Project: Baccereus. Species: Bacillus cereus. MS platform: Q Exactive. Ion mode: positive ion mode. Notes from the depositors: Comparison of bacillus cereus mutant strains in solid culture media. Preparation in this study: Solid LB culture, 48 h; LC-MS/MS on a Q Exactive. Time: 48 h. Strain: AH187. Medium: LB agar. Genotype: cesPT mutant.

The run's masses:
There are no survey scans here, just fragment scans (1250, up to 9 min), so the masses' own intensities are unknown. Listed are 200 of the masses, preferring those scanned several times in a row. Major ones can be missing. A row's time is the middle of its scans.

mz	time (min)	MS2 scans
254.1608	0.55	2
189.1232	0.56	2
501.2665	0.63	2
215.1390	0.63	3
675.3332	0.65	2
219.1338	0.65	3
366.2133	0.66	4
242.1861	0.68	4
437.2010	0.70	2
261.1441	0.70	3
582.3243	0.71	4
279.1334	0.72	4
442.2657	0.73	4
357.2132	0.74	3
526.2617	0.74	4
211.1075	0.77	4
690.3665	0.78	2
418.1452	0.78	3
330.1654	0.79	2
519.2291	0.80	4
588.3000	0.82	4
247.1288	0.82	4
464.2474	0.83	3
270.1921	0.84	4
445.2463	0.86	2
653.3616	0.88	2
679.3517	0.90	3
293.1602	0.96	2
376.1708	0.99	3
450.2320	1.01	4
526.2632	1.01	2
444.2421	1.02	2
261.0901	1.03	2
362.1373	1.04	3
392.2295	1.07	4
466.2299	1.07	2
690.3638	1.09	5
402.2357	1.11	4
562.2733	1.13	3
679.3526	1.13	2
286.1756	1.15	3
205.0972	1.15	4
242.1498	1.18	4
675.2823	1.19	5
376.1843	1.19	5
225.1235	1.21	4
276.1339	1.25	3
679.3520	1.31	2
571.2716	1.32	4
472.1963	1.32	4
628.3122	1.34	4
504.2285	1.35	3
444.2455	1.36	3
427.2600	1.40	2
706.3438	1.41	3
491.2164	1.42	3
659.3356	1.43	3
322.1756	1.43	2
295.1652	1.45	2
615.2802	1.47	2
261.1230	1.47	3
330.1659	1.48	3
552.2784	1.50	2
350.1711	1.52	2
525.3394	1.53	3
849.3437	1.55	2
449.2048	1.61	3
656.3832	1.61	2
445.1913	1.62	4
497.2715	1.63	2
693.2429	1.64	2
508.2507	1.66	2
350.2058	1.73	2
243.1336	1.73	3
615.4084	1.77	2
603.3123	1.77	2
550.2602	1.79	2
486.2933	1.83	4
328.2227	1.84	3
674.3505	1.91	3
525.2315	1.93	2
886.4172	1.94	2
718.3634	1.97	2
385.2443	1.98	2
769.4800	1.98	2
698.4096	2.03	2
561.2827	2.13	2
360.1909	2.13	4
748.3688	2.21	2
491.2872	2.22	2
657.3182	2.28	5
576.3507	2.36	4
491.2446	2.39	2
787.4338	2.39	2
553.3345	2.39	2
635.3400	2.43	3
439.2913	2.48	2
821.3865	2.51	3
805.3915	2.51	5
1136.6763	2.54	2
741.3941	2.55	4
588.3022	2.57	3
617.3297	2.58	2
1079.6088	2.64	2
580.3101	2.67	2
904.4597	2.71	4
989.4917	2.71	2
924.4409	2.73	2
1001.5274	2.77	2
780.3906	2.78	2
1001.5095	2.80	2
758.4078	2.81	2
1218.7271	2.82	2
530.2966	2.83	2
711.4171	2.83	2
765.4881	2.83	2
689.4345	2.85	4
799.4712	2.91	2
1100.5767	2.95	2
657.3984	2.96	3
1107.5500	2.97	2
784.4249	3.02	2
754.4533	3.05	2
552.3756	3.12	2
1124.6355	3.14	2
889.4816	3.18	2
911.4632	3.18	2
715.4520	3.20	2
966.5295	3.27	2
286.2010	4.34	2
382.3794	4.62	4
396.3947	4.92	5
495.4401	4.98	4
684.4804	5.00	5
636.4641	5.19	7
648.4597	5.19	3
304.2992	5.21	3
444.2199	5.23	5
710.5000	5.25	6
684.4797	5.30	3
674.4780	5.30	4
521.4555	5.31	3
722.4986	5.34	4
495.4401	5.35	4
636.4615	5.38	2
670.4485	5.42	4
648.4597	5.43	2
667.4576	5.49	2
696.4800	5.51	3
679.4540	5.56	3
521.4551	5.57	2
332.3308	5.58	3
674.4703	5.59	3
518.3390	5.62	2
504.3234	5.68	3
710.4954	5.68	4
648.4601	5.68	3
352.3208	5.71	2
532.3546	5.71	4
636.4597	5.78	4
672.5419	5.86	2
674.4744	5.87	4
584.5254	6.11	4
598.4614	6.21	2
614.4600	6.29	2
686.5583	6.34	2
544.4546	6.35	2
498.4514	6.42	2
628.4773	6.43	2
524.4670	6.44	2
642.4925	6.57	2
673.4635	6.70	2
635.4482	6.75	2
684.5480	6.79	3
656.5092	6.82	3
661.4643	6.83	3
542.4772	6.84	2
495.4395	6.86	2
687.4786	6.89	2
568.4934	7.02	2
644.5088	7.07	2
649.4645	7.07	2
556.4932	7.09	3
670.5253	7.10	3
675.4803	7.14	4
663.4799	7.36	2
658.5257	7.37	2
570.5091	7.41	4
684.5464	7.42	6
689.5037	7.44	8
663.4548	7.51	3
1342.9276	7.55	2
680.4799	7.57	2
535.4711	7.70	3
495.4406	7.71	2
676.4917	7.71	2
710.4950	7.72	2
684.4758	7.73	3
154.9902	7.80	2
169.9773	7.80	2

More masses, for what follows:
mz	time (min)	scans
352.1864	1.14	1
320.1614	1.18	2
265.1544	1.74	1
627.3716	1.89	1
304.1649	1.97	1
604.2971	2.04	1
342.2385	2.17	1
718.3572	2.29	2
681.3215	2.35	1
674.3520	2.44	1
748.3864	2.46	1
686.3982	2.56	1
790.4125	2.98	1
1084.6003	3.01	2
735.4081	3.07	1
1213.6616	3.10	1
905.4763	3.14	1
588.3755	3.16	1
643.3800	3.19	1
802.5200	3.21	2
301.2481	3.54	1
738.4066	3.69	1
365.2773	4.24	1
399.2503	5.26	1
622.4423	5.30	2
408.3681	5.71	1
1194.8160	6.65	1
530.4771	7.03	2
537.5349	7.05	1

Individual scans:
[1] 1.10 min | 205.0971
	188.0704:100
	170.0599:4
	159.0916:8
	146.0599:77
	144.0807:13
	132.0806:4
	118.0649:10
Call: Level 2: Tryptophan | C11H12N2O2 | [M+H]+ | NC(Cc1c[nH]c2ccccc12)C(=O)O Ambiguous: O=C(O)CNCc1c[nH]c2ccccc12 fits too. (Organoheterocyclic compounds / Indoles and derivatives).
Fragment ions: m/z 118.0649 C8H8N+ (C3H5NO2 lost) | m/z 132.0806 C9H10N+ (C2H3NO2 lost) | m/z 144.0807 C10H10N+ (CH3NO2 lost) | m/z 146.0599 C9H8NO+ (C2H5NO lost) | m/z 159.0916 C10H11N2+ (CH2O2 lost) | m/z 170.0599 C11H8NO+ (H2O + NH3 lost) | m/z 188.0704 C11H10NO2+ (NH3 lost)

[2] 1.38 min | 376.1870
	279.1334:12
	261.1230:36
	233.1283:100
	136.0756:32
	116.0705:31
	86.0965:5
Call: [M+H]+ of C19H25N3O5; probably Pro-Tyr-Pro, O=C(NC(Cc1ccc(O)cc1)C(=O)N1CCCC1C(=O)O)C1CCCN1 or a near isomer.
Fragment ions: m/z 86.0965 C5H12N+ | m/z 116.0705 C5H10NO2+ | m/z 136.0756 C8H10NO+ | m/z 233.1283 C13H17N2O2+ | m/z 261.1230 C14H17N2O3+ | m/z 279.1334 C14H19N2O4+ (C5H7NO lost)

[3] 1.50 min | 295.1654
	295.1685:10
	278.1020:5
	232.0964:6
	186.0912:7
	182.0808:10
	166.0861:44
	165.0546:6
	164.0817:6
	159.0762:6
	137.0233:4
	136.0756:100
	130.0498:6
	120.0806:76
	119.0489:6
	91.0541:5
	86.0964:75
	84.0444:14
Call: Level 3: C15H22N2O4 | [M+H]+ | H-Tyr-Leu-OH or isomer | CC(C)CC(NC(=O)C(N)Cc1ccc(O)cc1)C(=O)O. Class: Organic acids and derivatives > Carboxylic acids and derivatives.
Fragment ions: m/z 84.0444 C4H6NO+ | m/z 86.0964 C5H12N+ | m/z 91.0541 C7H7+ | m/z 119.0489 C8H7O+ | m/z 120.0806 C8H10N+ | m/z 136.0756 C8H10NO+ | m/z 166.0861 C9H12NO2+ | m/z 295.1685 C15H23N2O4+ (precursor)

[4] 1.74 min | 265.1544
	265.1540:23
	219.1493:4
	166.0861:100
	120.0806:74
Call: [M+H]+ of C14H20N2O3; a weak lead is 2-(5-aminopentanoylamino)-3-phenylpropanoic acid, NCCCCC(=O)NC(Cc1ccccc1)C(=O)O or something close to it. Class: Carboxylic acids and derivatives.
Chance of each structure for C14H20N2O3 [M+H]+: 2-(5-aminopentanoylamino)-3-phenylpropanoic acid, NCCCCC(=O)NC(Cc1ccccc1)C(=O)O (0.24) | 2-(4-aminopentanoylamino)-3-phenylpropanoic acid, CC(N)CCC(=O)NC(Cc1ccccc1)C(=O)O (0.11) | 2-[(4-amino-2-methylbutanoyl)amino]-3-phenylpropanoic acid, CC(CCN)C(=O)NC(Cc1ccccc1)C(=O)O (0.04) | other (0.61)
Fragment ions: m/z 120.0806 C8H10N+ | m/z 166.0861 C9H12NO2+ (C5H9NO lost) | m/z 219.1493 C13H19N2O+ (CH2O2 lost) | m/z 265.1540 C14H21N2O3+ (precursor)

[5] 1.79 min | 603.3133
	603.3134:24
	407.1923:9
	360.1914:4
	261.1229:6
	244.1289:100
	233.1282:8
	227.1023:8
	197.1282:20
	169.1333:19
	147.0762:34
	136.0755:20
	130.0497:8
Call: [M+H]+ of C29H42N6O8; probably CC(C)C(N)C(=O)N1CCCC1C(=O)NC(Cc1ccc(O)cc1)C(=O)N1CCCC1C(=O)NC(CCC(N)=O)C(=O)O or a near isomer. Class: Polypeptides.
Fragment ions: m/z 130.0497 C5H8NO3+ | m/z 136.0755 C8H10NO+ | m/z 147.0762 C5H11N2O3+ | m/z 169.1333 C9H17N2O+ | m/z 197.1282 C10H17N2O2+ | m/z 227.1023 C10H15N2O4+ | m/z 233.1282 C13H17N2O2+ | m/z 244.1289 C10H18N3O4+ | m/z 261.1229 C14H17N2O3+ | m/z 360.1914 C19H26N3O4+ | m/z 407.1923 C19H27N4O6+ | m/z 603.3134 C29H43N6O8+ (precursor)

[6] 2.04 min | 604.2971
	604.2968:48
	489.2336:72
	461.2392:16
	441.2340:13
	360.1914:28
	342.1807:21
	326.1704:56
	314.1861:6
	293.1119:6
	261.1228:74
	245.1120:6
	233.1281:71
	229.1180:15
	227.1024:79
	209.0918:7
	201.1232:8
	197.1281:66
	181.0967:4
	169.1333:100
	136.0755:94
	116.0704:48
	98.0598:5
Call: [M+H]+ of C29H41N5O9; probably beta-casochemotide-1, CC(C)C(NC(=O)C1CCCN1C(=O)C(N)Cc1ccc(O)cc1)C(=O)NC(CCC(=O)O)C(=O)N1CCCC1C(=O)O or a near isomer. Class: Polypeptides.
Fragment ions: m/z 98.0598 C5H8NO+ | m/z 116.0704 C5H10NO2+ | m/z 136.0755 C8H10NO+ | m/z 169.1333 C9H17N2O+ | m/z 181.0967 C9H13N2O2+ | m/z 197.1281 C10H17N2O2+ | m/z 201.1232 C9H17N2O3+ | m/z 209.0918 C10H13N2O3+ | m/z 227.1024 C10H15N2O4+ | m/z 229.1180 C10H17N2O4+ | m/z 233.1281 C13H17N2O2+ | m/z 261.1228 C14H17N2O3+ | m/z 293.1119 C14H17N2O5+ | m/z 314.1861 C18H24N3O2+ | m/z 326.1704 C15H24N3O5+ | m/z 342.1807 C19H24N3O3+ | m/z 360.1914 C19H26N3O4+ | m/z 441.2340 C20H33N4O7+ | m/z 461.2392 C23H33N4O6+ | m/z 489.2336 C24H33N4O7+ | m/z 604.2968 C29H42N5O9+ (precursor)

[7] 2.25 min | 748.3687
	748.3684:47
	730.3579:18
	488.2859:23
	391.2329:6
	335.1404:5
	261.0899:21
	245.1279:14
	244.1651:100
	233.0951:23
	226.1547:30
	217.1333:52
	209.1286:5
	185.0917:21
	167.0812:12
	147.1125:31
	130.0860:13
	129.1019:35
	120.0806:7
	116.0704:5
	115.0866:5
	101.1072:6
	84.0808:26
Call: [M+H]+ of C35H53N7O9S; probably CSCCC(NC(=O)C(N)CCC(=O)O)C(=O)N1CCCC1C(=O)NC(Cc1ccccc1)C(=O)N1CCCC1C(=O)NC(CCCCN)C(=O)O or a near isomer. Class: Polypeptides.
Fragment ions: m/z 84.0808 C5H10N+ | m/z 101.1072 C5H13N2+ | m/z 115.0866 C5H11N2O+ | m/z 116.0704 C5H10NO2+ | m/z 120.0806 C8H10N+ | m/z 129.1019 C6H13N2O+ | m/z 130.0860 C6H12NO2+ | m/z 147.1125 C6H15N2O2+ | m/z 167.0812 C8H11N2O2+ | m/z 185.0917 C8H13N2O3+ | m/z 209.1286 C11H17N2O2+ | m/z 217.1333 C13H17N2O+ | m/z 226.1547 C11H20N3O2+ | m/z 244.1651 C11H22N3O3+ | m/z 245.1279 C14H17N2O2+ | m/z 730.3579 C35H52N7O8S+ (H2O lost) | m/z 748.3684 C35H54N7O9S+ (precursor)

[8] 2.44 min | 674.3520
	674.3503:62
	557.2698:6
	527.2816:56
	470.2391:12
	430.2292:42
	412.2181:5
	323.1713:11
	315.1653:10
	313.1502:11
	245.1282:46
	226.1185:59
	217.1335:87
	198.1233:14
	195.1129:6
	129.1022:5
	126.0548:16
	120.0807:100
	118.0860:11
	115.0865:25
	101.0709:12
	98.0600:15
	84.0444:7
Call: [M+H]+ of C32H47N7O9; probably CC(C)C(NC(=O)C(CO)NC(=O)C(CCC(N)=O)NC(=O)C1CCCN1C(=O)C1CCCN1C(=O)C(N)Cc1ccccc1)C(=O)O or a near isomer.
Fragment ions: m/z 84.0444 C4H6NO+ | m/z 98.0600 C5H8NO+ | m/z 101.0709 C4H9N2O+ | m/z 115.0865 C5H11N2O+ | m/z 118.0860 C5H12NO2+ | m/z 120.0807 C8H10N+ | m/z 126.0548 C6H8NO2+ | m/z 129.1022 C6H13N2O+ | m/z 195.1129 C10H15N2O2+ | m/z 198.1233 C9H16N3O2+ | m/z 217.1335 C13H17N2O+ | m/z 226.1185 C10H16N3O3+ | m/z 245.1282 C14H17N2O2+ | m/z 323.1713 C15H23N4O4+ | m/z 412.2181 C18H30N5O6+ | m/z 430.2292 C18H32N5O7+ | m/z 527.2816 C23H39N6O8+ | m/z 557.2698 C27H37N6O7+ | m/z 674.3503 C32H48N7O9+ (precursor)

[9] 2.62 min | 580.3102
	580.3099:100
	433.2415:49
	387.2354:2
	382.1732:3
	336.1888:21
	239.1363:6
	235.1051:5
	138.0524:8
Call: [M+Na]+ of C29H43N5O6; probably CC(C)C(N)C(=O)NC(C(=O)N1CCCC1C(=O)N1CCCC1C(=O)NC(Cc1ccccc1)C(=O)O)C(C)C or a near isomer.
Fragment ions: m/z 138.0524 C5H9NNaO2+ | m/z 235.1051 C10H16N2NaO3+ | m/z 239.1363 C10H20N2NaO3+ | m/z 336.1888 C15H27N3NaO4+ | m/z 387.2354 C19H32N4NaO3+ | m/z 433.2415 C20H34N4NaO5+ | m/z 580.3099 C29H43N5NaO6+ (precursor)

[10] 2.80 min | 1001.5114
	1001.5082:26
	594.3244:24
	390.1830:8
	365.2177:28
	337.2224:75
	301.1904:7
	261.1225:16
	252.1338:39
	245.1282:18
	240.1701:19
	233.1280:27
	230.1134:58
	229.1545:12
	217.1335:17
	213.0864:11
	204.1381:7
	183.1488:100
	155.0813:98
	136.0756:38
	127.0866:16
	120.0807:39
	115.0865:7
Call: [M+H]+ of C50H68N10O12; a weak lead is CCC(C)C(NC(=O)C1CCCN1C(=O)CNC(=O)C1CCCN1C(=O)C(Cc1ccccc1)NC(=O)C1CCCN1C(=O)C(N)Cc1ccc(O)cc1)C(=O)N1CCCC1C(=O)NC(CC(N)=O)C(=O)O or something close to it.
Chance of each structure for C50H68N10O12 [M+H]+: CCC(C)C(NC(=O)C1CCCN1C(=O)CNC(=O)C1CCCN1C(=O)C(Cc1ccccc1)NC(=O)C1CCCN1C(=O)C(N)Cc1ccc(O)cc1)C(=O)N1CCCC1C(=O)NC(CC(N)=O)C(=O)O (0.39) | other (0.61)
Fragment ions: m/z 115.0865 C5H11N2O+ | m/z 120.0807 C8H10N+ | m/z 127.0866 C6H11N2O+ | m/z 136.0756 C8H10NO+ | m/z 155.0813 C7H11N2O2+ | m/z 183.1488 C10H19N2O+ | m/z 204.1381 C13H18NO+ | m/z 213.0864 C9H13N2O4+ | m/z 217.1335 C13H17N2O+ | m/z 229.1545 C11H21N2O3+ | m/z 230.1134 C9H16N3O4+ | m/z 233.1280 C13H17N2O2+ | m/z 240.1701 C12H22N3O2+ | m/z 245.1282 C14H17N2O2+ | m/z 252.1338 C12H18N3O3+ | m/z 261.1225 C14H17N2O3+ | m/z 301.1904 C18H25N2O2+ | m/z 1001.5082 C50H69N10O12+ (precursor)

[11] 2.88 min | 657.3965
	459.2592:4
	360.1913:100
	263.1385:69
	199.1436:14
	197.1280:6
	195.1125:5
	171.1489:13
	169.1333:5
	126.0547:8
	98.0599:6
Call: [M+H]+ of C34H52N6O7; probably CC(C)C(N)C(=O)NC(C(=O)NC(C(=O)N1CCCC1C(=O)N1CCCC1C(=O)NC(Cc1ccccc1)C(=O)O)C(C)C)C(C)C or a near isomer. Class: Polypeptides.
Fragment ions: m/z 98.0599 C5H8NO+ | m/z 126.0547 C6H8NO2+ | m/z 169.1333 C9H17N2O+ | m/z 171.1489 C9H19N2O+ | m/z 195.1125 C10H15N2O2+ | m/z 197.1280 C10H17N2O2+ | m/z 199.1436 C10H19N2O2+ | m/z 263.1385 C14H19N2O3+ | m/z 360.1913 C19H26N3O4+ | m/z 459.2592 C24H35N4O5+

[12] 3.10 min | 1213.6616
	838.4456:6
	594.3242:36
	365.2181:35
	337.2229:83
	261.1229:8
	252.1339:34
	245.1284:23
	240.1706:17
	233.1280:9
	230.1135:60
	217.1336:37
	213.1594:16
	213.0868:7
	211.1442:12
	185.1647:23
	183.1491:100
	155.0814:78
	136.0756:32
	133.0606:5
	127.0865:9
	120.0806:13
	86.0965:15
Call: [M+H]+ of C61H88N12O14; a weak lead is CCC(C)C(NC(=O)C1CCCN1C(=O)CNC(=O)C1CCCN1C(=O)C(Cc1ccccc1)NC(=O)C1CCCN1C(=O)C(Cc1ccc(O)cc1)NC(=O)C(NC(=O)C(N)CC(C)C)C(C)C)C(=O)N1CCCC1C(=O)NC(CC(N)=O)C(=O)O or something close to it.
Chance of each structure for C61H88N12O14 [M+H]+: CCC(C)C(NC(=O)C1CCCN1C(=O)CNC(=O)C1CCCN1C(=O)C(Cc1ccccc1)NC(=O)C1CCCN1C(=O)C(Cc1ccc(O)cc1)NC(=O)C(NC(=O)C(N)CC(C)C)C(C)C)C(=O)N1CCCC1C(=O)NC(CC(N)=O)C(=O)O (0.29) | other (0.71)
Fragment ions: m/z 86.0965 C5H12N+ | m/z 120.0806 C8H10N+ | m/z 127.0865 C6H11N2O+ | m/z 133.0606 C4H9N2O3+ | m/z 136.0756 C8H10NO+ | m/z 155.0814 C7H11N2O2+ | m/z 183.1491 C10H19N2O+ | m/z 185.1647 C10H21N2O+ | m/z 211.1442 C11H19N2O2+ | m/z 213.0868 C9H13N2O4+ | m/z 213.1594 C11H21N2O2+ | m/z 217.1336 C13H17N2O+ | m/z 230.1135 C9H16N3O4+ | m/z 233.1280 C13H17N2O2+ | m/z 240.1706 C12H22N3O2+ | m/z 245.1284 C14H17N2O2+ | m/z 252.1339 C12H18N3O3+ | m/z 261.1229 C14H17N2O3+

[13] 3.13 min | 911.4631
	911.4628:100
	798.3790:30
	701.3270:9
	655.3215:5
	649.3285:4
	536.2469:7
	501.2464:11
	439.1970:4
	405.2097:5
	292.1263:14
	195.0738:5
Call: [M+Na]+ of C46H64N8O10; a weak lead is CCC(C)C(NC(=O)C1CCCN1C(=O)CNC(=O)C1CCCN1C(=O)C(Cc1ccccc1)NC(=O)C1CCCN1C(=O)C(Cc1ccc(O)cc1)NC(=O)C(N)C(C)C)C(=O)O or something close to it. Class: Carboxylic acids and derivatives.
Fragment ions: m/z 292.1263 C12H19N3NaO4+ | m/z 911.4628 C46H64N8NaO10+ (precursor)

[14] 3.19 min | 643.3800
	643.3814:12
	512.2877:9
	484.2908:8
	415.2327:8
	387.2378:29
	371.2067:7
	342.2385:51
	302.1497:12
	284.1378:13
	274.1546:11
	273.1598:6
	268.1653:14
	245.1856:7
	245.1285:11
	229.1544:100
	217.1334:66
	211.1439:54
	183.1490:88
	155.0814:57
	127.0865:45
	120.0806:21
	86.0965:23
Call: [M+H]+ of C33H50N6O7; a weak lead is CCC(C)C(NC(=O)C1CCCN1C(=O)C(Cc1ccccc1)NC(=O)C1CCCN1C(=O)CN)C(=O)NC(CC(C)C)C(=O)O or something close to it. Class: Polypeptides.
Fragment ions: m/z 86.0965 C5H12N+ | m/z 120.0806 C8H10N+ | m/z 127.0865 C6H11N2O+ | m/z 155.0814 C7H11N2O2+ | m/z 183.1490 C10H19N2O+ | m/z 211.1439 C11H19N2O2+ | m/z 217.1334 C13H17N2O+ | m/z 229.1544 C11H21N2O3+ | m/z 245.1285 C14H17N2O2+ | m/z 245.1856 C12H25N2O3+ | m/z 268.1653 C13H22N3O3+ | m/z 273.1598 C16H21N2O2+ | m/z 274.1546 C15H20N3O2+ | m/z 284.1378 C14H16N6O+• | m/z 302.1497 C16H20N3O3+ | m/z 342.2385 C17H32N3O4+ | m/z 415.2327 C22H31N4O4+ | m/z 484.2908 C26H38N5O4+ | m/z 643.3814 C33H51N6O7+ (precursor)

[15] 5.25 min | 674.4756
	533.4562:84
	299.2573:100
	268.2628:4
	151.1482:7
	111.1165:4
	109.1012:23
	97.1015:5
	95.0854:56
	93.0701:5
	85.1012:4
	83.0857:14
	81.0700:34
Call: Fragments are those of a phosphatidylethanolamine. Mass fits PE 31:2, C36H68NO8P, as [M+H]+. Only the total of carbons and double bonds is known.
Fragment ions: m/z 81.0700 C6H9+ | m/z 83.0857 C6H11+ | m/z 85.1012 C6H13+ | m/z 93.0701 C7H9+ | m/z 95.0854 C7H11+ | m/z 97.1015 C7H13+ | m/z 109.1012 C8H13+ | m/z 111.1165 C8H15+ | m/z 151.1482 C11H19+ | m/z 268.2628 C17H34NO+ | m/z 299.2573 C18H35O3+ | m/z 533.4562 C34H61O4+

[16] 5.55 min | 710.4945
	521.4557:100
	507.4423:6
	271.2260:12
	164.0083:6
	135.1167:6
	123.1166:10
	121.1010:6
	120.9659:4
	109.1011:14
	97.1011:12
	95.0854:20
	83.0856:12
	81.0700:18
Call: Fragments are those of a phosphatidylglycerol (or its isomer BMP). Mass fits PG 30:1, C36H69O10P, as [M+NH4]+. Only the total of carbons and double bonds is known.
Fragment ions: m/z 81.0700 C6H9+ | m/z 83.0856 C6H11+ | m/z 95.0854 C7H11+ | m/z 97.1011 C7H13+ | m/z 109.1011 C8H13+ | m/z 121.1010 C9H13+ | m/z 123.1166 C9H15+ | m/z 135.1167 C10H15+ | m/z 271.2260 C16H31O3+ | m/z 521.4557 C33H61O4+

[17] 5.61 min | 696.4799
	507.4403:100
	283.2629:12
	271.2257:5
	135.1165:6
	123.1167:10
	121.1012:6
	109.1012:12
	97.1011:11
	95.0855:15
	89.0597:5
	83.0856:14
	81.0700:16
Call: phosphatidylglycerol (or its isomer BMP); PG 29:1; C35H67O10P; [M+NH4]+.
Fragment ions: m/z 81.0700 C6H9+ | m/z 83.0856 C6H11+ | m/z 95.0855 C7H11+ | m/z 97.1011 C7H13+ | m/z 109.1012 C8H13+ | m/z 121.1012 C9H13+ | m/z 123.1167 C9H15+ | m/z 135.1165 C10H15+ | m/z 271.2257 C16H31O3+ | m/z 283.2629 C18H35O2+ | m/z 507.4403 C32H59O4+

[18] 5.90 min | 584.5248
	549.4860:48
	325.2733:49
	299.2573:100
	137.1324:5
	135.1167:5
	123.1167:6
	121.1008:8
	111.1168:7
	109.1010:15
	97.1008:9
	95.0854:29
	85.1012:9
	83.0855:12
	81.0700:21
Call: The fragments point to diacylglycerol: DG 15:0_17:1, C35H66O5, [M+NH4]+.
Fragment ions: m/z 81.0700 C6H9+ | m/z 83.0855 C6H11+ | m/z 85.1012 C6H13+ | m/z 95.0854 C7H11+ | m/z 97.1008 C7H13+ | m/z 109.1010 C8H13+ | m/z 111.1168 C8H15+ | m/z 121.1008 C9H13+ | m/z 123.1167 C9H15+ | m/z 135.1167 C10H15+ | m/z 137.1324 C10H17+ | m/z 299.2573 C18H35O3+ | m/z 325.2733 C20H37O3+ | m/z 549.4860 C35H65O4+ (H2O + NH3 lost)

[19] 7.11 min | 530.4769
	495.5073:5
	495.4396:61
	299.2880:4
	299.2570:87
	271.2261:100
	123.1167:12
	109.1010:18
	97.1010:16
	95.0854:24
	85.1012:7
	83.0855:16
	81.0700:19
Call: Lipid: DG 13:0_15:0 (C31H60O5, [M+NH4]+). The spectrum gives chain length, not branching or attachment site.
Fragment ions: m/z 81.0700 C6H9+ | m/z 83.0855 C6H11+ | m/z 85.1012 C6H13+ | m/z 95.0854 C7H11+ | m/z 97.1010 C7H13+ | m/z 109.1010 C8H13+ | m/z 123.1167 C9H15+ | m/z 271.2261 C16H31O3+ | m/z 299.2570 C18H35O3+ | m/z 495.4396 C31H59O4+ (H2O + NH3 lost)

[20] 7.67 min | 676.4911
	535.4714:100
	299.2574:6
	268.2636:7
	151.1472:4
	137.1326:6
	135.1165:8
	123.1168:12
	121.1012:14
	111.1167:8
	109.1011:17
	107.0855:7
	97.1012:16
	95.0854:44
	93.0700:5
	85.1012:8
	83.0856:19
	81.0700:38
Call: Fragments are those of a phosphatidylethanolamine. Mass fits PE 31:1, C36H70NO8P, as [M+H]+.
Fragment ions: m/z 81.0700 C6H9+ | m/z 83.0856 C6H11+ | m/z 85.1012 C6H13+ | m/z 93.0700 C7H9+ | m/z 95.0854 C7H11+ | m/z 97.1012 C7H13+ | m/z 107.0855 C8H11+ | m/z 109.1011 C8H13+ | m/z 111.1167 C8H15+ | m/z 121.1012 C9H13+ | m/z 123.1168 C9H15+ | m/z 135.1165 C10H15+ | m/z 137.1326 C10H17+ | m/z 151.1472 C11H19+ | m/z 268.2636 C17H34NO+ | m/z 299.2574 C18H35O3+ | m/z 535.4714 C34H63O4+

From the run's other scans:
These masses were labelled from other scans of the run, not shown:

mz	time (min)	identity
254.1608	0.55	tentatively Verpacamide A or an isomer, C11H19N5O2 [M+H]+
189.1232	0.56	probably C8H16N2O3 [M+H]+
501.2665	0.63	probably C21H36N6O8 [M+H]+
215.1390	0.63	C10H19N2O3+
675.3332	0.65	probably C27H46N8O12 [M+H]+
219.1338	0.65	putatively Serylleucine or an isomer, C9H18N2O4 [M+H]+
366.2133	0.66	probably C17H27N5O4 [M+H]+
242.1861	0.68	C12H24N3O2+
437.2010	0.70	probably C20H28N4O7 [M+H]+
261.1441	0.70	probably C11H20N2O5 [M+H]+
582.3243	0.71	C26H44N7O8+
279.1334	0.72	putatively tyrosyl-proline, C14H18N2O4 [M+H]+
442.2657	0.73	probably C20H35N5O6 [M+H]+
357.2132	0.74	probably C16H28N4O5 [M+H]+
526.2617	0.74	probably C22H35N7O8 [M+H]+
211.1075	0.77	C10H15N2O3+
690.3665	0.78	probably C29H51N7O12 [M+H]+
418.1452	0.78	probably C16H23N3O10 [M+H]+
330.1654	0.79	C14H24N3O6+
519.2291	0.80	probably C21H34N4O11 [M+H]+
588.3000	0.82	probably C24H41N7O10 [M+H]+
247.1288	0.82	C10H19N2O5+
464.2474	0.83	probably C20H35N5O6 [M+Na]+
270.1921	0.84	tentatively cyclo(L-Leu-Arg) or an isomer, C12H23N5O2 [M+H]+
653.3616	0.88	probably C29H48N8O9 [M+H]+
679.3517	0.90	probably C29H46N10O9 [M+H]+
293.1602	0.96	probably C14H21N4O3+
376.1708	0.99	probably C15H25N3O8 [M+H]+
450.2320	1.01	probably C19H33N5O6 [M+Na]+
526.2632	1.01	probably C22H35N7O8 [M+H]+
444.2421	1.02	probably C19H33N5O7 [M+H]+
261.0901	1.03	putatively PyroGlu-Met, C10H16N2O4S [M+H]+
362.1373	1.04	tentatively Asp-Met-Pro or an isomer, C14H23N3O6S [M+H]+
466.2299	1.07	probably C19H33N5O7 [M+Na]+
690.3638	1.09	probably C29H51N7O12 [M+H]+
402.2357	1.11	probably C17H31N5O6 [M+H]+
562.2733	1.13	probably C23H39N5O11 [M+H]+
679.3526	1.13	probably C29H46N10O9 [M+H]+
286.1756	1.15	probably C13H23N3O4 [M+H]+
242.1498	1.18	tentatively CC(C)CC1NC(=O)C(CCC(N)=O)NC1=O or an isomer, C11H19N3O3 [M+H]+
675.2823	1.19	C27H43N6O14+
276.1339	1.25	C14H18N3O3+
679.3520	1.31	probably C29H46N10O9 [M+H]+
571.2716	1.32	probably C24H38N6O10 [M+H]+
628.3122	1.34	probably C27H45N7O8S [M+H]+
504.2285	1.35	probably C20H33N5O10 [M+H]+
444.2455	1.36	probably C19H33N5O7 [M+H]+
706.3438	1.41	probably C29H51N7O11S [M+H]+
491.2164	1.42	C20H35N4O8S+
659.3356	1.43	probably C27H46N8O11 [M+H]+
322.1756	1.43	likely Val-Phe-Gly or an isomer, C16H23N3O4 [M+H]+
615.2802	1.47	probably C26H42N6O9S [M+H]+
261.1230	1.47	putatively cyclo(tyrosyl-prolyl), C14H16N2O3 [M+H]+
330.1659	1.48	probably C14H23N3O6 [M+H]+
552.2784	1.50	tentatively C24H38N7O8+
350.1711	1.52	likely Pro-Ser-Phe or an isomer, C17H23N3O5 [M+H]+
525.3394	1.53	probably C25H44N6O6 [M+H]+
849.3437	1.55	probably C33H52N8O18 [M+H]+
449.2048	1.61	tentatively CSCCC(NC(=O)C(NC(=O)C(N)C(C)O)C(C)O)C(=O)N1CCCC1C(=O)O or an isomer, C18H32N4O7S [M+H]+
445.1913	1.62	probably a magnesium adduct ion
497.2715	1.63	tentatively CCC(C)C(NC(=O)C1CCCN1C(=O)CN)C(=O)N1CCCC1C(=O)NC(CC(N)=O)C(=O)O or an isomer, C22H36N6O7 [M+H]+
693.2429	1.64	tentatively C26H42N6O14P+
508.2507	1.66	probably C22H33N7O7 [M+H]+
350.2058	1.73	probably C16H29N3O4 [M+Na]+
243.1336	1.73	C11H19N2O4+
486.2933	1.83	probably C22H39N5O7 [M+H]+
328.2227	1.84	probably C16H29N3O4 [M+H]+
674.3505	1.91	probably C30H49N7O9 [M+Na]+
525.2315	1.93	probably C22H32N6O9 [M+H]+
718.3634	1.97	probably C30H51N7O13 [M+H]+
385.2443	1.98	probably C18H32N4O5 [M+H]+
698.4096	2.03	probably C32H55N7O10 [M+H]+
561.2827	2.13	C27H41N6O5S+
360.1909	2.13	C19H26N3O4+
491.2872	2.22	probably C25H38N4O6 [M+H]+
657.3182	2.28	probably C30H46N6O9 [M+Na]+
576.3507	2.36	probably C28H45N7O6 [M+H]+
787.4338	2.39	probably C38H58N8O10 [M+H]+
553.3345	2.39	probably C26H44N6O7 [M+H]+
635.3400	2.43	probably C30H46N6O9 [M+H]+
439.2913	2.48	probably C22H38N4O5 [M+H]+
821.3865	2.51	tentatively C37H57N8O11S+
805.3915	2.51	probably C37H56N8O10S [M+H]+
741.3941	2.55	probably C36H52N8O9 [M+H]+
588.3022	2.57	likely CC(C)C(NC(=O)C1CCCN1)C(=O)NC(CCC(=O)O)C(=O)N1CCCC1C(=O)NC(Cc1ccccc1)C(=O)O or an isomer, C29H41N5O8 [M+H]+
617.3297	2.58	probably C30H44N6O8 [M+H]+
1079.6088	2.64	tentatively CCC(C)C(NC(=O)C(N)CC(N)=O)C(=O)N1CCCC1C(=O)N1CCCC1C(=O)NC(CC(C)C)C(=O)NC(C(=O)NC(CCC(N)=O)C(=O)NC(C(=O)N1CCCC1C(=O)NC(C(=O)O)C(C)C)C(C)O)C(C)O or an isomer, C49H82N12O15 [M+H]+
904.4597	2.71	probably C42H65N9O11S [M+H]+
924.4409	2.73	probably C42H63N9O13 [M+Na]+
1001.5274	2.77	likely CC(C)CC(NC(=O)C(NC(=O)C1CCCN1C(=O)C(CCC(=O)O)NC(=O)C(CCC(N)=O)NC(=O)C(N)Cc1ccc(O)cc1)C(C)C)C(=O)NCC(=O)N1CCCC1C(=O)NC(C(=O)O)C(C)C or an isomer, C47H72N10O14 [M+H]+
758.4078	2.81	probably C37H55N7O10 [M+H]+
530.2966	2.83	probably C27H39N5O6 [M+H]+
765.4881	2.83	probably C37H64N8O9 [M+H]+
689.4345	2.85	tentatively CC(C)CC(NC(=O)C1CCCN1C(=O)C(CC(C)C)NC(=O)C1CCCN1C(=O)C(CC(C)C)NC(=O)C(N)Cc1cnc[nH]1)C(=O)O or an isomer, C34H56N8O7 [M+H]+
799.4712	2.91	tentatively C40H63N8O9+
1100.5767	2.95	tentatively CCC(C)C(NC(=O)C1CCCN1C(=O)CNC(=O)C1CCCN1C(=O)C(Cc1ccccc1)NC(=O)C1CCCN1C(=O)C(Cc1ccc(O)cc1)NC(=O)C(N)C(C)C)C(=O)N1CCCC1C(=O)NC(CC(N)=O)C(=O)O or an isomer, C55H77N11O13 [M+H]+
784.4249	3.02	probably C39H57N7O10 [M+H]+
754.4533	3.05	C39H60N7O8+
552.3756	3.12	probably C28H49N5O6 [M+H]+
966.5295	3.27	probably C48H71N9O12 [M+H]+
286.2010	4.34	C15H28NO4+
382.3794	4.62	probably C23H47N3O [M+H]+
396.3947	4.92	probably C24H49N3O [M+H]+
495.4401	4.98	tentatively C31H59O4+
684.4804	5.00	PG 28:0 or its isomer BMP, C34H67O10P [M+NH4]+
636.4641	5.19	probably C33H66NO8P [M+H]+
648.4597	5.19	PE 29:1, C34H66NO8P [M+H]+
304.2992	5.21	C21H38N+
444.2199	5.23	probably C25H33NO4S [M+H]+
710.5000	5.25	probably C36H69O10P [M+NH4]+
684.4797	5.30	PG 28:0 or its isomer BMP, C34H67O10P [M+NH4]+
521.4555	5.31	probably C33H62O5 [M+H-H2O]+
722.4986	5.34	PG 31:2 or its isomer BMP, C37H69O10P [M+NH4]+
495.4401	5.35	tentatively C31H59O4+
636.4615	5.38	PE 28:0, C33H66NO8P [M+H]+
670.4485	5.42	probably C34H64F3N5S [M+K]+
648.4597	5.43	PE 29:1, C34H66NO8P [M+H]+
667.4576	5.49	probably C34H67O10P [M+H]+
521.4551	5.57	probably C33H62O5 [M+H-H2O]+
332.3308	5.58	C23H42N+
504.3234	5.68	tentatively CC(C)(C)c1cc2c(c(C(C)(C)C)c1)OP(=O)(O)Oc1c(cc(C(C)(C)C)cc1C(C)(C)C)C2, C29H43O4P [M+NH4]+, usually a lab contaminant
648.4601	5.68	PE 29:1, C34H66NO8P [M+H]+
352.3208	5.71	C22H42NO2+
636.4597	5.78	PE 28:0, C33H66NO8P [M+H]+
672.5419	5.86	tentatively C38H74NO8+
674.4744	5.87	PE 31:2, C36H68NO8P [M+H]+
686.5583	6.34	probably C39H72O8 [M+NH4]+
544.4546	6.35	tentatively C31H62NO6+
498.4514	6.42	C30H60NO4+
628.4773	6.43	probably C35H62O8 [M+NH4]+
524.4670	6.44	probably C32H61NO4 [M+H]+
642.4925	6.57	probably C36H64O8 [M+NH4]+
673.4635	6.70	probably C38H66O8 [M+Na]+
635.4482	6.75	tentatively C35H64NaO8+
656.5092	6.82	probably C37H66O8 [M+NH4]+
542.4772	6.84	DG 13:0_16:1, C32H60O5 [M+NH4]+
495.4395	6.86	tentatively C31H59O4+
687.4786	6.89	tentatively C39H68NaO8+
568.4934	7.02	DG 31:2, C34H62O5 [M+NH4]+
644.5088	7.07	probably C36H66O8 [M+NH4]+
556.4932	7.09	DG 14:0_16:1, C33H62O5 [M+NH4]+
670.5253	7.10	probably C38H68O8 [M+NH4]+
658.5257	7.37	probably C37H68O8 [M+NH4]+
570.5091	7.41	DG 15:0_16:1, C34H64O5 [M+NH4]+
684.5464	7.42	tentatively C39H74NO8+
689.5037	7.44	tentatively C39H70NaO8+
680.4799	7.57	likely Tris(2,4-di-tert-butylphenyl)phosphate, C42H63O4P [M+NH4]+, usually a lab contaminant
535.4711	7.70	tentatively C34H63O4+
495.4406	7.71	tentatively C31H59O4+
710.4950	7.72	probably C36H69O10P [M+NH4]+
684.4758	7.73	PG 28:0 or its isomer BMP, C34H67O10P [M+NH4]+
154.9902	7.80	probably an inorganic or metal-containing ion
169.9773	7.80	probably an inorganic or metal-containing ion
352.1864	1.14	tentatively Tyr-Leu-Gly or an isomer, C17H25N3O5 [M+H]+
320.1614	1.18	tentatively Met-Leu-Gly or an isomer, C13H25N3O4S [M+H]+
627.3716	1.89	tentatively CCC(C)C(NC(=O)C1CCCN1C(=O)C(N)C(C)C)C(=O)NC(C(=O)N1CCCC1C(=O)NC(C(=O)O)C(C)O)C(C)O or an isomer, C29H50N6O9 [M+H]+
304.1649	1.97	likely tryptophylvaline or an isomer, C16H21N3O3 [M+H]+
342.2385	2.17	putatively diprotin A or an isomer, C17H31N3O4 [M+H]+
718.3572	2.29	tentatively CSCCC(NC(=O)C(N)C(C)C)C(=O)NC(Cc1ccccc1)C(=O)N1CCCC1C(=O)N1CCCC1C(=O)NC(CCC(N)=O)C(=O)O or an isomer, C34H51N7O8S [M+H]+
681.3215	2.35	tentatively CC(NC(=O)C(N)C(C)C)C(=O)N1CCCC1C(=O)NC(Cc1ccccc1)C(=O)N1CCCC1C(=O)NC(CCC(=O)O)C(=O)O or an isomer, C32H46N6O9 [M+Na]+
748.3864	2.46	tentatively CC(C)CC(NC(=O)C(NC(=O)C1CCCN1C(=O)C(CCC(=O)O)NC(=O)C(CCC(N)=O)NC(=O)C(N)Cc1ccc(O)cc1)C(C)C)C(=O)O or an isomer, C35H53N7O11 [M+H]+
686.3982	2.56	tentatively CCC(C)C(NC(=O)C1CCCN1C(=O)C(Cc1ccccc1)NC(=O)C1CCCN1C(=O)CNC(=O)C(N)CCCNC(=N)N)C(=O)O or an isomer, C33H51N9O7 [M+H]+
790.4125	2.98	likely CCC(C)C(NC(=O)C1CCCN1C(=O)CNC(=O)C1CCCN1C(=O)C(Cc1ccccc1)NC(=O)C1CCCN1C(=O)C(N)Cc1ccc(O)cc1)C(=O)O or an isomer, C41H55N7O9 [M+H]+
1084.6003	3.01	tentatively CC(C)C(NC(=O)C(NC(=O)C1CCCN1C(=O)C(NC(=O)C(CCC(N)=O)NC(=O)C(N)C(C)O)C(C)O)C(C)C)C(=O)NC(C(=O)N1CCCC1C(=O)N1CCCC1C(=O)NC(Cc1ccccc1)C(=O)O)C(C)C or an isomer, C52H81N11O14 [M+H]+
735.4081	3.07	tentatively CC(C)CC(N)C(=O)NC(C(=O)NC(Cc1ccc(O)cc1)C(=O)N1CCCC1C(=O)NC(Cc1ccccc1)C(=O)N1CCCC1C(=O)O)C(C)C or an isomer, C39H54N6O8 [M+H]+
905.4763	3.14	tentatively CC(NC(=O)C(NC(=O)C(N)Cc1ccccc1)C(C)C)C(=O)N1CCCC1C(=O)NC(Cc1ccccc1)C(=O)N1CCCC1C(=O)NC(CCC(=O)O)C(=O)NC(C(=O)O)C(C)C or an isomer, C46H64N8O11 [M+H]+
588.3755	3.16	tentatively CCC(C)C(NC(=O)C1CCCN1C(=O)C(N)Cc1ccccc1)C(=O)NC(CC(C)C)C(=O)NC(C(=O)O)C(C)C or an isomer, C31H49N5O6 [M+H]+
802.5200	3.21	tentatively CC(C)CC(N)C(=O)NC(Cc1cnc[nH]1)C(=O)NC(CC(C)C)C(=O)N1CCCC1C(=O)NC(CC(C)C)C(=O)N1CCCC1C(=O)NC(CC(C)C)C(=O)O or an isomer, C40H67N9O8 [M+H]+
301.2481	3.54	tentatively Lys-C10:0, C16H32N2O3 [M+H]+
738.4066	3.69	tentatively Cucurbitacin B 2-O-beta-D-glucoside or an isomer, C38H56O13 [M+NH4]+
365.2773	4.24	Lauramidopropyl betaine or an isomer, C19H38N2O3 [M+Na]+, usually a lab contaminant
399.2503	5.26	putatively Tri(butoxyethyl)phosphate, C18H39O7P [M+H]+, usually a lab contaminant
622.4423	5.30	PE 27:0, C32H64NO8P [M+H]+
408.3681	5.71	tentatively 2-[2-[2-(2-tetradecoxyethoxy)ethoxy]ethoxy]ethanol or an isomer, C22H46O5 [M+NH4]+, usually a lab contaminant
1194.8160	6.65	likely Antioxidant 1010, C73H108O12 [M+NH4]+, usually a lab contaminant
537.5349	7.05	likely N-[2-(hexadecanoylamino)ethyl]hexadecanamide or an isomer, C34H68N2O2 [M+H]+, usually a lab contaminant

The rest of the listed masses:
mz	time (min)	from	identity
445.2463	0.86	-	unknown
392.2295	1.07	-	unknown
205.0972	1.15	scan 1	putatively Tryptophan or an isomer, C11H12N2O2 [M+H]+
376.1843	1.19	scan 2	likely Pro-Tyr-Pro or an isomer, C19H25N3O5 [M+H]+
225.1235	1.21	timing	probably [M+H-NH3]+ of the molecule that gives 242.1498 (tentatively CC(C)CC1NC(=O)C(CCC(N)=O)NC1=O or an isomer)
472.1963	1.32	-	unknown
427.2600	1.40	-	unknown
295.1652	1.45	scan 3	tentatively H-Tyr-Leu-OH or an isomer, C15H22N2O4 [M+H]+
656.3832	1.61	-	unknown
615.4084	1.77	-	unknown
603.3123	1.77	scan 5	likely CC(C)C(N)C(=O)N1CCCC1C(=O)NC(Cc1ccc(O)cc1)C(=O)N1CCCC1C(=O)NC(CCC(N)=O)C(=O)O or an isomer, C29H42N6O8 [M+H]+
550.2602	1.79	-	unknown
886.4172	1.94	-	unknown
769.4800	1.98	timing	probably [2M+H]+ of the molecule that gives 385.2443 (C18H32N4O5)
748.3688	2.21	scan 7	likely CSCCC(NC(=O)C(N)CCC(=O)O)C(=O)N1CCCC1C(=O)NC(Cc1ccccc1)C(=O)N1CCCC1C(=O)NC(CCCCN)C(=O)O or an isomer, C35H53N7O9S [M+H]+
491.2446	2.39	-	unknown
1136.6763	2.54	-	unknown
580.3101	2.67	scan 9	likely CC(C)C(N)C(=O)NC(C(=O)N1CCCC1C(=O)N1CCCC1C(=O)NC(Cc1ccccc1)C(=O)O)C(C)C or an isomer, C29H43N5O6 [M+Na]+
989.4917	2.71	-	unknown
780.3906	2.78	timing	probably [M+Na]+ of the molecule that gives 758.4078 (C37H55N7O10)
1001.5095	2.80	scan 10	tentatively CCC(C)C(NC(=O)C1CCCN1C(=O)CNC(=O)C1CCCN1C(=O)C(Cc1ccccc1)NC(=O)C1CCCN1C(=O)C(N)Cc1ccc(O)cc1)C(=O)N1CCCC1C(=O)NC(CC(N)=O)C(=O)O or an isomer, C50H68N10O12 [M+H]+
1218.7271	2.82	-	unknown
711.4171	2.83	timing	probably [M+Na]+ of the molecule that gives 689.4345 (C34H56N8O7)
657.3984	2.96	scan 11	likely CC(C)C(N)C(=O)NC(C(=O)NC(C(=O)N1CCCC1C(=O)N1CCCC1C(=O)NC(Cc1ccccc1)C(=O)O)C(C)C)C(C)C or an isomer, C34H52N6O7 [M+H]+
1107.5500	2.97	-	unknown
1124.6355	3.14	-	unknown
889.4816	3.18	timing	probably [M+H]+ of the molecule that gives 911.4632 (C46H64N8O10)
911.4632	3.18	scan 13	tentatively CCC(C)C(NC(=O)C1CCCN1C(=O)CNC(=O)C1CCCN1C(=O)C(Cc1ccccc1)NC(=O)C1CCCN1C(=O)C(Cc1ccc(O)cc1)NC(=O)C(N)C(C)C)C(=O)O or an isomer, C46H64N8O10 [M+Na]+
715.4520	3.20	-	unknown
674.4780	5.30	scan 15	PE 31:2, C36H68NO8P [M+H]+
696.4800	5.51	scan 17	PG 29:1 or its isomer BMP, C35H67O10P [M+NH4]+
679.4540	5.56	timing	probably [M+H]+ of the molecule that gives 696.4800 (PG 29:1 or its isomer BMP)
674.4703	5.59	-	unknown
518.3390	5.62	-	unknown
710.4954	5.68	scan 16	PG 30:1 or its isomer BMP, C36H69O10P [M+NH4]+
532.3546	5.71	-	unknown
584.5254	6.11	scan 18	DG 15:0_17:1, C35H66O5 [M+NH4]+
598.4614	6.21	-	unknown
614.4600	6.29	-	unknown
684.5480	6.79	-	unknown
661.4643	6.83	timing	probably [M+Na]+ of the molecule that gives 656.5092 (C37H66O8)
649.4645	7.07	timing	probably [M+Na]+ of the molecule that gives 644.5088 (C36H66O8)
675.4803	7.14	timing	probably [M+Na]+ of the molecule that gives 670.5253 (C38H68O8)
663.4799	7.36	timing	probably [M+Na]+ of the molecule that gives 658.5257 (C37H68O8)
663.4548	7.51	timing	probably [M+H]+ of the molecule that gives 680.4799 (likely Tris(2,4-di-tert-butylphenyl)phosphate), usually a lab contaminant
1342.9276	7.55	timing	probably [2M+NH4]+ of the molecule that gives 680.4799 (likely Tris(2,4-di-tert-butylphenyl)phosphate), usually a lab contaminant
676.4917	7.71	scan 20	PE 31:1, C36H70NO8P [M+H]+
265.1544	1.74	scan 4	tentatively 2-(5-aminopentanoylamino)-3-phenylpropanoic acid or an isomer, C14H20N2O3 [M+H]+
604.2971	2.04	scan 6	likely beta-casochemotide-1 or an isomer, C29H41N5O9 [M+H]+
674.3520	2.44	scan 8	likely CC(C)C(NC(=O)C(CO)NC(=O)C(CCC(N)=O)NC(=O)C1CCCN1C(=O)C1CCCN1C(=O)C(N)Cc1ccccc1)C(=O)O or an isomer, C32H47N7O9 [M+H]+
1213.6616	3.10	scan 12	tentatively CCC(C)C(NC(=O)C1CCCN1C(=O)CNC(=O)C1CCCN1C(=O)C(Cc1ccccc1)NC(=O)C1CCCN1C(=O)C(Cc1ccc(O)cc1)NC(=O)C(NC(=O)C(N)CC(C)C)C(C)C)C(=O)N1CCCC1C(=O)NC(CC(N)=O)C(=O)O or an isomer, C61H88N12O14 [M+H]+
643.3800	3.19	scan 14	tentatively CCC(C)C(NC(=O)C1CCCN1C(=O)C(Cc1ccccc1)NC(=O)C1CCCN1C(=O)CN)C(=O)NC(CC(C)C)C(=O)O or an isomer, C33H50N6O7 [M+H]+
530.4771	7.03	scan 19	DG 13:0_15:0, C31H60O5 [M+NH4]+

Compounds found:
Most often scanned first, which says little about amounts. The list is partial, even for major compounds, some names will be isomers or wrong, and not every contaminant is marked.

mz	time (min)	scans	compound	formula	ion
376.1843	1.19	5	likely Pro-Tyr-Pro or an isomer	C19H25N3O5	[M+H]+
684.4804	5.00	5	PG 28:0 or its isomer BMP	C34H67O10P	[M+NH4]+
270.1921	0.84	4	tentatively cyclo(L-Leu-Arg) or an isomer	C12H23N5O2	[M+H]+
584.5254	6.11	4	DG 15:0_17:1	C35H66O5	[M+NH4]+
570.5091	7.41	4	DG 15:0_16:1	C34H64O5	[M+NH4]+
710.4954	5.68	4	PG 30:1 or its isomer BMP	C36H69O10P	[M+NH4]+
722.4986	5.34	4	PG 31:2 or its isomer BMP	C37H69O10P	[M+NH4]+
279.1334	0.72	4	putatively tyrosyl-proline	C14H18N2O4	[M+H]+
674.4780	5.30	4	PE 31:2	C36H68NO8P	[M+H]+
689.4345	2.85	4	tentatively CC(C)CC(NC(=O)C1CCCN1C(=O)C(CC(C)C)NC(=O)C1CCCN1C(=O)C(CC(C)C)NC(=O)C(N)Cc1cnc[nH]1)C(=O)O or an isomer	C34H56N8O7	[M+H]+
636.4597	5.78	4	PE 28:0	C33H66NO8P	[M+H]+
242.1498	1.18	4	tentatively CC(C)CC1NC(=O)C(CCC(N)=O)NC1=O or an isomer	C11H19N3O3	[M+H]+
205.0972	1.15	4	putatively Tryptophan or an isomer	C11H12N2O2	[M+H]+
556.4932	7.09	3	DG 14:0_16:1	C33H62O5	[M+NH4]+
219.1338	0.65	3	putatively Serylleucine or an isomer	C9H18N2O4	[M+H]+
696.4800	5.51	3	PG 29:1 or its isomer BMP	C35H67O10P	[M+NH4]+
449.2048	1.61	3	tentatively CSCCC(NC(=O)C(NC(=O)C(N)C(C)O)C(C)O)C(=O)N1CCCC1C(=O)O or an isomer	C18H32N4O7S	[M+H]+
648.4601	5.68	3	PE 29:1	C34H66NO8P	[M+H]+
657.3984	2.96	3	likely CC(C)C(N)C(=O)NC(C(=O)NC(C(=O)N1CCCC1C(=O)N1CCCC1C(=O)NC(Cc1ccccc1)C(=O)O)C(C)C)C(C)C or an isomer	C34H52N6O7	[M+H]+
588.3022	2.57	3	likely CC(C)C(NC(=O)C1CCCN1)C(=O)NC(CCC(=O)O)C(=O)N1CCCC1C(=O)NC(Cc1ccccc1)C(=O)O or an isomer	C29H41N5O8	[M+H]+
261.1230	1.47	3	putatively cyclo(tyrosyl-prolyl)	C14H16N2O3	[M+H]+
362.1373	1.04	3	tentatively Asp-Met-Pro or an isomer	C14H23N3O6S	[M+H]+
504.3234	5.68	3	tentatively CC(C)(C)c1cc2c(c(C(C)(C)C)c1)OP(=O)(O)Oc1c(cc(C(C)(C)C)cc1C(C)(C)C)C2, usually a lab contaminant	C29H43O4P	[M+NH4]+
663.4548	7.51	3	likely Tris(2,4-di-tert-butylphenyl)phosphate, usually a lab contaminant	C42H63O4P	probably [M+H]+
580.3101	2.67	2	likely CC(C)C(N)C(=O)NC(C(=O)N1CCCC1C(=O)N1CCCC1C(=O)NC(Cc1ccccc1)C(=O)O)C(C)C or an isomer	C29H43N5O6	[M+Na]+
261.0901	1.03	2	putatively PyroGlu-Met	C10H16N2O4S	[M+H]+
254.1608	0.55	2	tentatively Verpacamide A or an isomer	C11H19N5O2	[M+H]+
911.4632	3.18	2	tentatively CCC(C)C(NC(=O)C1CCCN1C(=O)CNC(=O)C1CCCN1C(=O)C(Cc1ccccc1)NC(=O)C1CCCN1C(=O)C(Cc1ccc(O)cc1)NC(=O)C(N)C(C)C)C(=O)O or an isomer	C46H64N8O10	[M+Na]+
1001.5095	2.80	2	tentatively CCC(C)C(NC(=O)C1CCCN1C(=O)CNC(=O)C1CCCN1C(=O)C(Cc1ccccc1)NC(=O)C1CCCN1C(=O)C(N)Cc1ccc(O)cc1)C(=O)N1CCCC1C(=O)NC(CC(N)=O)C(=O)O or an isomer	C50H68N10O12	[M+H]+
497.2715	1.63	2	tentatively CCC(C)C(NC(=O)C1CCCN1C(=O)CN)C(=O)N1CCCC1C(=O)NC(CC(N)=O)C(=O)O or an isomer	C22H36N6O7	[M+H]+
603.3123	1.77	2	likely CC(C)C(N)C(=O)N1CCCC1C(=O)NC(Cc1ccc(O)cc1)C(=O)N1CCCC1C(=O)NC(CCC(N)=O)C(=O)O or an isomer	C29H42N6O8	[M+H]+
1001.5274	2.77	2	likely CC(C)CC(NC(=O)C(NC(=O)C1CCCN1C(=O)C(CCC(=O)O)NC(=O)C(CCC(N)=O)NC(=O)C(N)Cc1ccc(O)cc1)C(C)C)C(=O)NCC(=O)N1CCCC1C(=O)NC(C(=O)O)C(C)C or an isomer	C47H72N10O14	[M+H]+
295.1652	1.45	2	tentatively H-Tyr-Leu-OH or an isomer	C15H22N2O4	[M+H]+
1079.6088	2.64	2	tentatively CCC(C)C(NC(=O)C(N)CC(N)=O)C(=O)N1CCCC1C(=O)N1CCCC1C(=O)NC(CC(C)C)C(=O)NC(C(=O)NC(CCC(N)=O)C(=O)NC(C(=O)N1CCCC1C(=O)NC(C(=O)O)C(C)C)C(C)O)C(C)O or an isomer	C49H82N12O15	[M+H]+
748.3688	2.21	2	likely CSCCC(NC(=O)C(N)CCC(=O)O)C(=O)N1CCCC1C(=O)NC(Cc1ccccc1)C(=O)N1CCCC1C(=O)NC(CCCCN)C(=O)O or an isomer	C35H53N7O9S	[M+H]+
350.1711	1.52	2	likely Pro-Ser-Phe or an isomer	C17H23N3O5	[M+H]+
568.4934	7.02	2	DG 31:2	C34H62O5	[M+NH4]+
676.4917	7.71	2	PE 31:1	C36H70NO8P	[M+H]+
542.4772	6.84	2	DG 13:0_16:1	C32H60O5	[M+NH4]+
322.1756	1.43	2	likely Val-Phe-Gly or an isomer	C16H23N3O4	[M+H]+
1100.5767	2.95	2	tentatively CCC(C)C(NC(=O)C1CCCN1C(=O)CNC(=O)C1CCCN1C(=O)C(Cc1ccccc1)NC(=O)C1CCCN1C(=O)C(Cc1ccc(O)cc1)NC(=O)C(N)C(C)C)C(=O)N1CCCC1C(=O)NC(CC(N)=O)C(=O)O or an isomer	C55H77N11O13	[M+H]+
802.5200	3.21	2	tentatively CC(C)CC(N)C(=O)NC(Cc1cnc[nH]1)C(=O)NC(CC(C)C)C(=O)N1CCCC1C(=O)NC(CC(C)C)C(=O)N1CCCC1C(=O)NC(CC(C)C)C(=O)O or an isomer	C40H67N9O8	[M+H]+
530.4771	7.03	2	DG 13:0_15:0	C31H60O5	[M+NH4]+
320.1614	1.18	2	tentatively Met-Leu-Gly or an isomer	C13H25N3O4S	[M+H]+
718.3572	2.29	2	tentatively CSCCC(NC(=O)C(N)C(C)C)C(=O)NC(Cc1ccccc1)C(=O)N1CCCC1C(=O)N1CCCC1C(=O)NC(CCC(N)=O)C(=O)O or an isomer	C34H51N7O8S	[M+H]+
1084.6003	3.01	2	tentatively CC(C)C(NC(=O)C(NC(=O)C1CCCN1C(=O)C(NC(=O)C(CCC(N)=O)NC(=O)C(N)C(C)O)C(C)O)C(C)C)C(=O)NC(C(=O)N1CCCC1C(=O)N1CCCC1C(=O)NC(Cc1ccccc1)C(=O)O)C(C)C or an isomer	C52H81N11O14	[M+H]+
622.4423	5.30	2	PE 27:0	C32H64NO8P	[M+H]+
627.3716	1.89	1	tentatively CCC(C)C(NC(=O)C1CCCN1C(=O)C(N)C(C)C)C(=O)NC(C(=O)N1CCCC1C(=O)NC(C(=O)O)C(C)O)C(C)O or an isomer	C29H50N6O9	[M+H]+
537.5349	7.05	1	likely N-[2-(hexadecanoylamino)ethyl]hexadecanamide or an isomer, usually a lab contaminant	C34H68N2O2	[M+H]+
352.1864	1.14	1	tentatively Tyr-Leu-Gly or an isomer	C17H25N3O5	[M+H]+
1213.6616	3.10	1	tentatively CCC(C)C(NC(=O)C1CCCN1C(=O)CNC(=O)C1CCCN1C(=O)C(Cc1ccccc1)NC(=O)C1CCCN1C(=O)C(Cc1ccc(O)cc1)NC(=O)C(NC(=O)C(N)CC(C)C)C(C)C)C(=O)N1CCCC1C(=O)NC(CC(N)=O)C(=O)O or an isomer	C61H88N12O14	[M+H]+
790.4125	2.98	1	likely CCC(C)C(NC(=O)C1CCCN1C(=O)CNC(=O)C1CCCN1C(=O)C(Cc1ccccc1)NC(=O)C1CCCN1C(=O)C(N)Cc1ccc(O)cc1)C(=O)O or an isomer	C41H55N7O9	[M+H]+
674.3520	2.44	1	likely CC(C)C(NC(=O)C(CO)NC(=O)C(CCC(N)=O)NC(=O)C1CCCN1C(=O)C1CCCN1C(=O)C(N)Cc1ccccc1)C(=O)O or an isomer	C32H47N7O9	[M+H]+
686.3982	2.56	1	tentatively CCC(C)C(NC(=O)C1CCCN1C(=O)C(Cc1ccccc1)NC(=O)C1CCCN1C(=O)CNC(=O)C(N)CCCNC(=N)N)C(=O)O or an isomer	C33H51N9O7	[M+H]+
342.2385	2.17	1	putatively diprotin A or an isomer	C17H31N3O4	[M+H]+
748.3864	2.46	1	tentatively CC(C)CC(NC(=O)C(NC(=O)C1CCCN1C(=O)C(CCC(=O)O)NC(=O)C(CCC(N)=O)NC(=O)C(N)Cc1ccc(O)cc1)C(C)C)C(=O)O or an isomer	C35H53N7O11	[M+H]+
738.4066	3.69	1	tentatively Cucurbitacin B 2-O-beta-D-glucoside or an isomer	C38H56O13	[M+NH4]+
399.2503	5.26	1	putatively Tri(butoxyethyl)phosphate, usually a lab contaminant	C18H39O7P	[M+H]+
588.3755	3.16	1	tentatively CCC(C)C(NC(=O)C1CCCN1C(=O)C(N)Cc1ccccc1)C(=O)NC(CC(C)C)C(=O)NC(C(=O)O)C(C)C or an isomer	C31H49N5O6	[M+H]+
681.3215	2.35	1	tentatively CC(NC(=O)C(N)C(C)C)C(=O)N1CCCC1C(=O)NC(Cc1ccccc1)C(=O)N1CCCC1C(=O)NC(CCC(=O)O)C(=O)O or an isomer	C32H46N6O9	[M+Na]+
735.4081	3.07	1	tentatively CC(C)CC(N)C(=O)NC(C(=O)NC(Cc1ccc(O)cc1)C(=O)N1CCCC1C(=O)NC(Cc1ccccc1)C(=O)N1CCCC1C(=O)O)C(C)C or an isomer	C39H54N6O8	[M+H]+
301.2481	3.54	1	tentatively Lys-C10:0	C16H32N2O3	[M+H]+
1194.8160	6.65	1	likely Antioxidant 1010, usually a lab contaminant	C73H108O12	[M+NH4]+
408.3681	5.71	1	tentatively 2-[2-[2-(2-tetradecoxyethoxy)ethoxy]ethoxy]ethanol or an isomer, usually a lab contaminant	C22H46O5	[M+NH4]+
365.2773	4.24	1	Lauramidopropyl betaine or an isomer, usually a lab contaminant	C19H38N2O3	[M+Na]+
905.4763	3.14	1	tentatively CC(NC(=O)C(NC(=O)C(N)Cc1ccccc1)C(C)C)C(=O)N1CCCC1C(=O)NC(Cc1ccccc1)C(=O)N1CCCC1C(=O)NC(CCC(=O)O)C(=O)NC(C(=O)O)C(C)C or an isomer	C46H64N8O11	[M+H]+
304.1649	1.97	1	likely tryptophylvaline or an isomer	C16H21N3O3	[M+H]+
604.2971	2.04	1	likely beta-casochemotide-1 or an isomer	C29H41N5O9	[M+H]+
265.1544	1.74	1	tentatively 2-(5-aminopentanoylamino)-3-phenylpropanoic acid or an isomer	C14H20N2O3	[M+H]+
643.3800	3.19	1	tentatively CCC(C)C(NC(=O)C1CCCN1C(=O)C(Cc1ccccc1)NC(=O)C1CCCN1C(=O)CN)C(=O)NC(CC(C)C)C(=O)O or an isomer	C33H50N6O7	[M+H]+